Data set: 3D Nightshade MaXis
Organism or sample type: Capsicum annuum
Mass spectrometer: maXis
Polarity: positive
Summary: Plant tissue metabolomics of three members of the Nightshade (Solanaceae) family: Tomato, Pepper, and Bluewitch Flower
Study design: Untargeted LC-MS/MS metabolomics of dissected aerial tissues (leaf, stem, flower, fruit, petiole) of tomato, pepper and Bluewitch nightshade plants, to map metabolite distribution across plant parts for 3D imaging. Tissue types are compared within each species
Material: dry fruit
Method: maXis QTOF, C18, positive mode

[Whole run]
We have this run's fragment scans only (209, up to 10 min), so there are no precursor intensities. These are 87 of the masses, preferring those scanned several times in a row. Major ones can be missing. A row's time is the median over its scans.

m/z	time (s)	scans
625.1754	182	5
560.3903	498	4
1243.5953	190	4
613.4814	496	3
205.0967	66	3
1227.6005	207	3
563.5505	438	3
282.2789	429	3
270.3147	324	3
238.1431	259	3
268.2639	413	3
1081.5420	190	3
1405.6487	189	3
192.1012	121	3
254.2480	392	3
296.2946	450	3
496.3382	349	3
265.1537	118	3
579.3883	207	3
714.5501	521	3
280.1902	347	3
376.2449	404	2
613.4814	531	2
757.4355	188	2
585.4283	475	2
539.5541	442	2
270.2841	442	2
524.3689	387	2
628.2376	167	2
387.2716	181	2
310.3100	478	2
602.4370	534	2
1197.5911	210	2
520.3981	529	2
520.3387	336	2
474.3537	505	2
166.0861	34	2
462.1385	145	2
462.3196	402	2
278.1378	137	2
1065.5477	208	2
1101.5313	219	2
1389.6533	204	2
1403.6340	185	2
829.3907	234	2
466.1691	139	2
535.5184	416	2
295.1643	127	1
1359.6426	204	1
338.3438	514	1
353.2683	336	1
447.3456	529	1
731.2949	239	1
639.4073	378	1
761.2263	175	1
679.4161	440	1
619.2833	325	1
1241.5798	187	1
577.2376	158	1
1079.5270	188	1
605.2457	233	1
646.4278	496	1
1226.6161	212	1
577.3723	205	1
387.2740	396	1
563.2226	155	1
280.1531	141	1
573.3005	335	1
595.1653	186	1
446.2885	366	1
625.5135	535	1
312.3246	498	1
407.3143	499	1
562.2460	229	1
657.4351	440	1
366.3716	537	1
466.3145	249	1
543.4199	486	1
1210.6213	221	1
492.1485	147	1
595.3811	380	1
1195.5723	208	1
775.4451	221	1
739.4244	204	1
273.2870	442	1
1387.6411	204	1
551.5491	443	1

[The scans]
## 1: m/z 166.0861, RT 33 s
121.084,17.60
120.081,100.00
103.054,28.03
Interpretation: Neutral formula C9H11NO2 ([M+H]+); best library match Phenylalanine, SMILES NC(Cc1ccccc1)C(=O)O.
Peak assignments:
120.081 C8H10N+ (CH2O2 lost)
103.054 C8H7+ (CH5NO2 lost)

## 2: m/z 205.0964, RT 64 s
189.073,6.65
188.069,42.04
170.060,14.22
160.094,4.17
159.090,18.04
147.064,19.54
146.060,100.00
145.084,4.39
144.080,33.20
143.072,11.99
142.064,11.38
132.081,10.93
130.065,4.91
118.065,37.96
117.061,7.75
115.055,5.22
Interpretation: Level 2: Tryptophan | C11H12N2O2 | [M+H]+ | NC(Cc1c[nH]c2ccccc12)C(=O)O A positional isomer or stereoisomer could give the same spectrum.
Peak assignments:
188.069 C11H10NO2+ (NH3 lost)
170.060 C11H8NO+ (H2O + NH3 lost)
146.060 C9H8NO+ (C2H5NO lost)
144.080 C10H10N+ (CH3NO2 lost)
142.064 C10H8N+ (CH5NO2 lost)
132.081 C9H10N+ (C2H3NO2 lost)
130.065 C9H8N+ indolylmethyl (quinolinium)
118.065 C8H8N+ (C3H5NO2 lost)
115.055 C9H7+ (C2H6N2O2 lost)

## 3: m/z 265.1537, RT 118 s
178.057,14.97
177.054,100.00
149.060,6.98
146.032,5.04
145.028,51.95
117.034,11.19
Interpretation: Putatively Feruloylputrescine (C14H20N2O3, [M+H]+): COc1cc(C=CC(=O)NCCCCN)ccc1O Regioisomers cannot be ruled out by MS2.
Peak assignments:
177.054 C10H9O3+ feruloyl acylium
149.060 C9H9O2+
145.028 C9H5O2+
117.034 C8H5O+

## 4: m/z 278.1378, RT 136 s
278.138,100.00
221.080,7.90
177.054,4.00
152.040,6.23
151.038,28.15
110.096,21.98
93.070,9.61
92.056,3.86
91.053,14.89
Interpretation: Tentative: Convolidine (C15H19NO4, [M+H]+), COc1cc(C(=O)OC2CC3CCC(C2)N3)ccc1O, or a close isomer.
Peak assignments:
278.138 precursor
151.038 C8H7O3+
110.096 C7H12N+
93.070 C7H9+
91.053 C7H7+

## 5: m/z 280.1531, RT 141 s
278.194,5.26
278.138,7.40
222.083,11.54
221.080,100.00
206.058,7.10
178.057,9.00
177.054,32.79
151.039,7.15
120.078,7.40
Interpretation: Likely Feruloylcholine, COc1cc(C=CC(=O)OCC[N+](C)(C)C)ccc1O (C15H22NO4, [M]+).
Peak assignments:
221.080 C12H13O4+ (C3H9N lost)
177.054 C10H9O3+ feruloyl acylium
151.039 C8H7O3+
Candidates for C15H22NO4 [M]+, with the chance of each:
Feruloylcholine, COc1cc(C=CC(=O)OCC[N+](C)(C)C)ccc1O 0.74
COc1ccc(C=CC(=O)OCC[N+](C)(C)C)cc1O 0.05
none of these 0.21

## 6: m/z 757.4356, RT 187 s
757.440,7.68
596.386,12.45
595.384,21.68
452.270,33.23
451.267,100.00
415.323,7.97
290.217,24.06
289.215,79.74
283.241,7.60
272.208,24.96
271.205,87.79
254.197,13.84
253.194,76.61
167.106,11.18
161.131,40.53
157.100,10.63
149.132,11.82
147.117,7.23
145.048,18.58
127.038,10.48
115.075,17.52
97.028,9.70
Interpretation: Tentatively CC1CCC2(OC1)OC1CC3C4CC(OC5OC(CO)C(OC6OC(CO)C(O)C(O)C6O)C(O)C5O)C5CC(O)CCC5(C)C4CCC3(C)C1C2C or a related isomer (C39H64O14, [M+H]+).
Peak assignments:
757.440 precursor
595.384 C33H55O9+
451.267 C25H39O7+
289.215 C19H29O2+
283.241 C21H31+
271.205 C19H27O+
253.194 C19H25+
167.106 C10H15O2+
161.131 C12H17+
157.100 C12H13+
149.132 C11H17+
147.117 C11H15+
145.048 C6H9O4+
127.038 C6H7O3+
115.075 C6H11O2+
97.028 C5H5O2+

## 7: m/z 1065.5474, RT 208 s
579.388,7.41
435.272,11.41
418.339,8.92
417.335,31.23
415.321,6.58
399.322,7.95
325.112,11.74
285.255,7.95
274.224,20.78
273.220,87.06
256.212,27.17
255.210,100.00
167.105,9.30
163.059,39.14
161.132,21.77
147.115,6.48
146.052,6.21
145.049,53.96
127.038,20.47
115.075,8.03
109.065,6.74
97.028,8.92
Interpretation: [M+H-H2O]+ of C51H86O24: Tomatoside A, CC(CCC1(O)OC2CC3C4CCC5CC(OC6OC(CO)C(OC7OC(CO)C(O)C(O)C7OC7OC(CO)C(O)C(O)C7O)C(O)C6O)CCC5(C)C4CCC3(C)C2C1C)COC1OC(CO)C(O)C(O)C1O, or an isomer much like it.
Peak assignments:
435.272 C25H39O6+
417.335 C27H45O3+
415.321 C27H43O3+
399.322 C27H43O2+
325.112 C12H21O10+
285.255 C21H33+
273.220 C19H29O+
255.210 C19H27+
167.105 C10H15O2+
163.059 C6H11O5+
161.132 C12H17+
147.115 C11H15+
145.049 C6H9O4+
127.038 C6H7O3+
115.075 C6H11O2+
109.065 C7H9O+
97.028 C5H5O2+

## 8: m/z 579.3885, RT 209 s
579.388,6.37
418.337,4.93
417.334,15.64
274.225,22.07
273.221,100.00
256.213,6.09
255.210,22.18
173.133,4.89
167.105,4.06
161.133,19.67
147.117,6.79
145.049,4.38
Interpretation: Likely Timosaponin a1, CC1CCC2(OC1)OC1CC3C4CCC5CC(OC6OC(CO)C(O)C(O)C6O)CCC5(C)C4CCC3(C)C1C2C or a close isomer (C33H54O8, [M+H]+).
Peak assignments:
579.388 precursor
417.334 C27H45O3+
273.221 C19H29O+
255.210 C19H27+
173.133 C13H17+
167.105 C10H15O2+
161.133 C12H17+
147.117 C11H15+
145.049 C6H9O4+
Candidates, with the chance of each:
Timosaponin a1, CC1CCC2(OC1)OC1CC3C4CCC5CC(OC6OC(CO)C(O)C(O)C6O)CCC5(C)C4CCC3(C)C1C2C as [M+H]+ 0.20
Asparagoside B, CC(CCC1(O)OC2CC3C4CCC5CC(O)CCC5(C)C4CCC3(C)C2C1C)COC1OC(CO)C(O)C(O)C1O as [M+H-H2O]+ 0.07
none of these 0.73

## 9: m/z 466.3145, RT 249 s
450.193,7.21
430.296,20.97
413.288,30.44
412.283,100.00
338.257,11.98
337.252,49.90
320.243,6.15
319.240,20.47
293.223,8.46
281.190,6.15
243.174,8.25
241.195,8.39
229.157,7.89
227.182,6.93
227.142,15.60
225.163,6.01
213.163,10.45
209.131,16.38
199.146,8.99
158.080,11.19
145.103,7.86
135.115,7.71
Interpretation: Level 3: C26H43NO6 | [M+H]+ | glycocholic acid or isomer | C(CC(=O)NCC(=O)O)C(C)C1CCC2C3C(O)CC4CC(O)CCC4(C)C3CC(O)C12C Could also be glycohyocholic acid (CC(CCC(=O)NCC(=O)O)C1CCC2C3C(O)C(O)C4CC(O)CCC4(C)C3CCC12C).
Peak assignments:
430.296 C26H40NO4+ (2 H2O lost)
412.283 C26H38NO3+ (3 H2O lost)
337.252 C24H33O+
319.240 C24H31+
243.174 C17H23O+
241.195 C18H25+
229.157 C16H21O+
227.142 C16H19O+
225.163 C17H21+
213.163 C16H21+
209.131 C16H17+
199.146 C15H19+
158.080 C7H12NO3+

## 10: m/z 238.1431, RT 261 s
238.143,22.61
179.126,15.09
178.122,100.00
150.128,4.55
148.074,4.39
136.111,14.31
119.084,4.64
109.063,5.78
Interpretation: Ion C13H20NO3+, likely [M+H]+ of C13H19NO3; structure open.
Peak assignments:
238.143 precursor
178.122 C11H16NO+ (C2H4O2 lost)
150.128 C10H16N+ (C3H4O3 lost)
148.074 C9H10NO+ (C4H10O2 lost)
136.111 C9H14N+
119.084 C9H11+
109.063 C7H9O+

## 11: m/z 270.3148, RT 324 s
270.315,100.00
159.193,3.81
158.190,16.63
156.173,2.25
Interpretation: Likely Dimethyldioctylammonium, CCCCCCCC[N+](C)(C)CCCCCCCC (C18H40N, [M]+).
Peak assignments:
270.315 precursor
158.190 C10H24N+
156.173 C10H22N+
Candidates for C18H40N [M]+, with the chance of each:
Dimethyldioctylammonium, CCCCCCCC[N+](C)(C)CCCCCCCC 0.83
none of these 0.17

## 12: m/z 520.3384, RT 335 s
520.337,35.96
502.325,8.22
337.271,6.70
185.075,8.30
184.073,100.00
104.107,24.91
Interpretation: [M+H]+ of LPC 18:2, C26H50NO7P (rule-based lipid annotation). The chain is known only by its carbons and double bonds.
Peak assignments:
520.337 precursor
502.325 C26H49NO6P+ (H2O lost)
337.271 C21H37O3+
184.073 C5H15NO4P+
104.107 C5H14NO+

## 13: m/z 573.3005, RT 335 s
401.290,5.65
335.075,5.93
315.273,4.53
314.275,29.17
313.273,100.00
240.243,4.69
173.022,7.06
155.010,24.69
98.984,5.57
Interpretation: Probably LPI 16:0, C25H49O12P, as [M+H]+.
Peak assignments:
401.290 C22H41O6+
335.075 C9H20O11P+
313.273 C19H37O3+
155.010 C3H8O5P+
98.984 H4O4P+

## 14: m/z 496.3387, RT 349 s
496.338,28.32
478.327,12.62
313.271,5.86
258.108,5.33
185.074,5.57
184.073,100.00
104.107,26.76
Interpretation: Lipid: LPC 16:0 (C24H50NO7P, [M+H]+).
Peak assignments:
496.338 precursor
478.327 C24H49NO6P+ (H2O lost)
313.271 C19H37O3+
258.108 C8H21NO6P+
184.073 C5H15NO4P+
104.107 C5H14NO+

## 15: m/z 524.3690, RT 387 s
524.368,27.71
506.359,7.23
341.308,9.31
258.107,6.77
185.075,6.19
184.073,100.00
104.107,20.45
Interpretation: LPC 18:0, C26H54NO7P, [M+H]+; lysophosphatidylcholine by its class-specific fragments. The spectrum gives chain length, not branching or attachment site.
Peak assignments:
524.368 precursor
506.359 C26H53NO6P+ (H2O lost)
184.073 C5H15NO4P+
104.107 C5H14NO+

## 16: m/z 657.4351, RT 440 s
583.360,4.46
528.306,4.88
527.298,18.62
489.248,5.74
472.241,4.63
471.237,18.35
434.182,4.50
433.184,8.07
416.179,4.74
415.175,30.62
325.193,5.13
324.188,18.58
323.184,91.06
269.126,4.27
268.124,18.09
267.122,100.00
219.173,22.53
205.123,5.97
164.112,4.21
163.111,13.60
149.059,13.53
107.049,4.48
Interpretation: Tentatively CC(C)(C)c1cc(CCC(=O)OCC(CO)(CO)COC(=O)CCc2cc(C(C)(C)C)c(O)c(C(C)(C)C)c2)cc(C(C)(C)C)c1O (C39H60O8, [M+H]+).
Peak assignments:
583.360 C35H51O7+ (C4H10O lost)
527.298 C31H43O7+
489.248 C27H37O8+
471.237 C27H35O7+
433.184 C23H29O8+
415.175 C23H27O7+
323.184 C18H27O5+
267.122 C14H19O5+
219.173 C15H23O+
205.123 C13H17O2+
163.111 C11H15O+
149.059 C9H9O2+
107.049 C7H7O+
Candidates for C39H60O8 [M+H]+, with the chance of each:
CC(C)(C)c1cc(CCC(=O)OCC(CO)(CO)COC(=O)CCc2cc(C(C)(C)C)c(O)c(C(C)(C)C)c2)cc(C(C)(C)C)c1O 0.65
CC(C)(C)c1cc(CCC(=O)OCC(C)(COC(=O)CCc2cc(C(C)(C)C)c(O)c(C(C)(C)C)c2)C(O)O)cc(C(C)(C)C)c1O 0.07
none of these 0.28

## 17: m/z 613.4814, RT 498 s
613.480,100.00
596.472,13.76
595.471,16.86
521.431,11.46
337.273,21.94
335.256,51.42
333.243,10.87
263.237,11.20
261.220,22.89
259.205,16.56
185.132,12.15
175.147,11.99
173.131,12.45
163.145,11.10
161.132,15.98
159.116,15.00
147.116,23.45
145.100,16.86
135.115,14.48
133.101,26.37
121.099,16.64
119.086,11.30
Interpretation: Ion C39H65O5+, likely [M+H]+ of C39H64O5; structure open. Class: Glycerolipids.
Peak assignments:
613.480 precursor
595.471 C39H63O4+ (H2O lost)
521.431 C36H57O2+ (C3H8O3 lost)
337.273 C21H37O3+
335.256 C21H35O3+
333.243 C21H33O3+
263.237 C18H31O+
261.220 C18H29O+
259.205 C18H27O+
185.132 C14H17+
175.147 C13H19+
173.131 C13H17+
161.132 C12H17+
159.116 C12H15+
147.116 C11H15+
145.100 C11H13+
135.115 C10H15+
133.101 C10H13+
119.086 C9H11+

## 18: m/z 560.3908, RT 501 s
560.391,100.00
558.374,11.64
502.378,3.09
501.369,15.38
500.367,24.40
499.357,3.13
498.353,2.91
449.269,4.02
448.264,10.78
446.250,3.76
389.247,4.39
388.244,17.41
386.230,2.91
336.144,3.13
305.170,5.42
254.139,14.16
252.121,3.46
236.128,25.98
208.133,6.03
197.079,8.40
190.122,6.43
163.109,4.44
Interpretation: Ion C31H55NNaO6+, likely [M+Na]+ of C31H55NO6; structure open.
Peak assignments:
560.391 precursor
500.367 C29H51NNaO4+ (C2H4O2 lost)
448.264 C23H39NNaO6+
446.250 C23H37NNaO6+
388.244 C21H35NNaO4+
386.230 C21H33NNaO4+
305.170 C16H26NaO4+
254.139 C13H20NO4+
236.128 C13H18NO3+
208.133 C12H18NO2+
190.122 C12H16NO+
163.109 C9H16NaO+

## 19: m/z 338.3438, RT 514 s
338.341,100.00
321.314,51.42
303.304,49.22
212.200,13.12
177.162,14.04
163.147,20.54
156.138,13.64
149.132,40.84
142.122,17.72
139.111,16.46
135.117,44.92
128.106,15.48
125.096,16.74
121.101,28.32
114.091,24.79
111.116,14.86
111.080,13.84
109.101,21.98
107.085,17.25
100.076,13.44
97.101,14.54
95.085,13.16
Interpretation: Lipid FA 22:1 amide (C22H43NO, [M+H]+); chains and positions are not fixed.
Peak assignments:
338.341 precursor
321.314 C22H41O+ (NH3 lost)
303.304 C22H39+ (H2O + NH3 lost)
212.200 C13H26NO+
177.162 C13H21+
163.147 C12H19+
156.138 C9H18NO+
149.132 C11H17+
142.122 C8H16NO+
139.111 C9H15O+
135.117 C10H15+
128.106 C7H14NO+
125.096 C8H13O+
121.101 C9H13+
114.091 C6H12NO+
111.116 C8H15+
111.080 C7H11O+
109.101 C8H13+
107.085 C8H11+
100.076 C5H10NO+
97.101 C7H13+
95.085 C7H11+

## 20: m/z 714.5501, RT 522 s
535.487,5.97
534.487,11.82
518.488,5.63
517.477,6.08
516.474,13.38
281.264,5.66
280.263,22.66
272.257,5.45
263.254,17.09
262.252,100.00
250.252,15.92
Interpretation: Tentatively the lipid HexCer 34:2;O3 (C40H75NO9, [M+H]+).
Peak assignments:
535.487 C38H63O+
534.487 C34H64NO3+
518.488 C34H64NO2+
516.474 C34H62NO2+
280.263 C18H34NO+
272.257 C16H34NO2+
262.252 C18H32N+
250.252 C17H32N+

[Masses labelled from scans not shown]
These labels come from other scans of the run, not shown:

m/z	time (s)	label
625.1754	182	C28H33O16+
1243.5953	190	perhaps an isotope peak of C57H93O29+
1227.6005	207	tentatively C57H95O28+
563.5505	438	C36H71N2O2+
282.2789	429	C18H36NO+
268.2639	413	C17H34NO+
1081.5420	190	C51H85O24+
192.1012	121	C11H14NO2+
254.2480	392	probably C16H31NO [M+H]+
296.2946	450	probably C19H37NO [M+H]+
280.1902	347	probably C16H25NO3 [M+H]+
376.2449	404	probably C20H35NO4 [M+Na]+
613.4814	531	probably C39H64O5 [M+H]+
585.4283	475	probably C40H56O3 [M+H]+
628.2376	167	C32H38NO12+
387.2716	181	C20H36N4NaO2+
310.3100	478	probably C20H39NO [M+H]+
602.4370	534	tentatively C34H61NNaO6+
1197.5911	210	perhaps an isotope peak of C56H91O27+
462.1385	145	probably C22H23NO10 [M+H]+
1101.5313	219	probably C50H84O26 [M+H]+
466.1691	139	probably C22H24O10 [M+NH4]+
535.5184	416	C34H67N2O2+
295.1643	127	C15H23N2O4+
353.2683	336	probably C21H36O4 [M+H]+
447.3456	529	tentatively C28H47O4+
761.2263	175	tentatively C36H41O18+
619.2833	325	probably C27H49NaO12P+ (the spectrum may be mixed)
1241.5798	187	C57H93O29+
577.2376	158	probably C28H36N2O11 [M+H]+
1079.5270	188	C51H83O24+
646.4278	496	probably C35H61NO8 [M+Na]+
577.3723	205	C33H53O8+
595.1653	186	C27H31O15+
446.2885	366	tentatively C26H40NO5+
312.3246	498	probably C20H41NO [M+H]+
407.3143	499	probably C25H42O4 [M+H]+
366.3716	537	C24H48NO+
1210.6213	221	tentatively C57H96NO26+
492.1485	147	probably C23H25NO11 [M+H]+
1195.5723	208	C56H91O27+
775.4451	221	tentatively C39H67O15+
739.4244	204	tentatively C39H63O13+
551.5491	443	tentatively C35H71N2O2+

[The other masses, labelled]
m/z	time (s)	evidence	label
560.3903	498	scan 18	probably C31H55NO6 [M+Na]+
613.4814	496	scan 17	probably C39H64O5 [M+H]+
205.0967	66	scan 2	putatively Tryptophan, C11H12N2O2 [M+H]+
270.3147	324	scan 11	likely Dimethyldioctylammonium, C18H40N [M]+, usually a lab contaminant
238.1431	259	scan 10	probably C13H19NO3 [M+H]+
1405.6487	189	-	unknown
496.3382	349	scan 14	LPC 16:0, C24H50NO7P [M+H]+
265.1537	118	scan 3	putatively Feruloylputrescine, C14H20N2O3 [M+H]+
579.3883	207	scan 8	likely Timosaponin a1 or an isomer, C33H54O8 [M+H]+
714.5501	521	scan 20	tentatively HexCer 34:2;O3, C40H75NO9 [M+H]+
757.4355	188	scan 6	tentatively CC1CCC2(OC1)OC1CC3C4CC(OC5OC(CO)C(OC6OC(CO)C(O)C(O)C6O)C(O)C5O)C5CC(O)CCC5(C)C4CCC3(C)C1C2C or an isomer, C39H64O14 [M+H]+
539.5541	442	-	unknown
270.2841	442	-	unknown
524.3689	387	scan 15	LPC 18:0, C26H54NO7P [M+H]+
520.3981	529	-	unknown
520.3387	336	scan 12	LPC 18:2, C26H50NO7P [M+H]+
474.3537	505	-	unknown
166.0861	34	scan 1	putatively Phenylalanine, C9H11NO2 [M+H]+
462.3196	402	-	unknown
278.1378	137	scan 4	tentatively Convolidine or an isomer, C15H19NO4 [M+H]+
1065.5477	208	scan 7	Tomatoside A or an isomer, C51H86O24 [M+H-H2O]+
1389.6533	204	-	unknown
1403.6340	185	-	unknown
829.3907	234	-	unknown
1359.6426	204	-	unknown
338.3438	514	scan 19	FA 22:1 amide, C22H43NO [M+H]+, usually a lab contaminant
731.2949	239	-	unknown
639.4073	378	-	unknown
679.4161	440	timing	probably [M+Na]+ of the molecule that gives 657.4351 (C39H60O8), usually a lab contaminant
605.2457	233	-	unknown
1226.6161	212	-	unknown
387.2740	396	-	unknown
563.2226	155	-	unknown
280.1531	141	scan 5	likely Feruloylcholine, C15H22NO4 [M]+
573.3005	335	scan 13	likely LPI 16:0, C25H49O12P [M+H]+
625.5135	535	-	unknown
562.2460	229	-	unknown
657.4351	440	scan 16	tentatively CC(C)(C)c1cc(CCC(=O)OCC(CO)(CO)COC(=O)CCc2cc(C(C)(C)C)c(O)c(C(C)(C)C)c2)cc(C(C)(C)C)c1O, C39H60O8 [M+H]+, usually a lab contaminant
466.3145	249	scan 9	tentatively glycocholic acid or an isomer, C26H43NO6 [M+H]+
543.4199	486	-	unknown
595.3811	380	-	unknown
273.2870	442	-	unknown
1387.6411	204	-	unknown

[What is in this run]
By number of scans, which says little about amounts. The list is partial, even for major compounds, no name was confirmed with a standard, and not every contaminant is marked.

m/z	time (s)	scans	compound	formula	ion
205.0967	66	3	putatively Tryptophan	C11H12N2O2	[M+H]+
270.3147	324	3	likely Dimethyldioctylammonium, usually a lab contaminant	C18H40N	[M]+
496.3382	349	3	LPC 16:0	C24H50NO7P	[M+H]+
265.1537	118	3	putatively Feruloylputrescine	C14H20N2O3	[M+H]+
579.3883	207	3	likely Timosaponin a1 or an isomer	C33H54O8	[M+H]+
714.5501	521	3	tentatively HexCer 34:2;O3	C40H75NO9	[M+H]+
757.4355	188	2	tentatively CC1CCC2(OC1)OC1CC3C4CC(OC5OC(CO)C(OC6OC(CO)C(O)C(O)C6O)C(O)C5O)C5CC(O)CCC5(C)C4CCC3(C)C1C2C or an isomer	C39H64O14	[M+H]+
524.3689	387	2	LPC 18:0	C26H54NO7P	[M+H]+
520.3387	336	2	LPC 18:2	C26H50NO7P	[M+H]+
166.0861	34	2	putatively Phenylalanine	C9H11NO2	[M+H]+
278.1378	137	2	tentatively Convolidine or an isomer	C15H19NO4	[M+H]+
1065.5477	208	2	Tomatoside A or an isomer	C51H86O24	[M+H-H2O]+
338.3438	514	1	FA 22:1 amide, usually a lab contaminant	C22H43NO	[M+H]+
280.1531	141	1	likely Feruloylcholine	C15H22NO4	[M]+
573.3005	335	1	likely LPI 16:0	C25H49O12P	[M+H]+
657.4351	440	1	tentatively CC(C)(C)c1cc(CCC(=O)OCC(CO)(CO)COC(=O)CCc2cc(C(C)(C)C)c(O)c(C(C)(C)C)c2)cc(C(C)(C)C)c1O, usually a lab contaminant	C39H60O8	[M+H]+
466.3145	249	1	tentatively glycocholic acid or an isomer	C26H43NO6	[M+H]+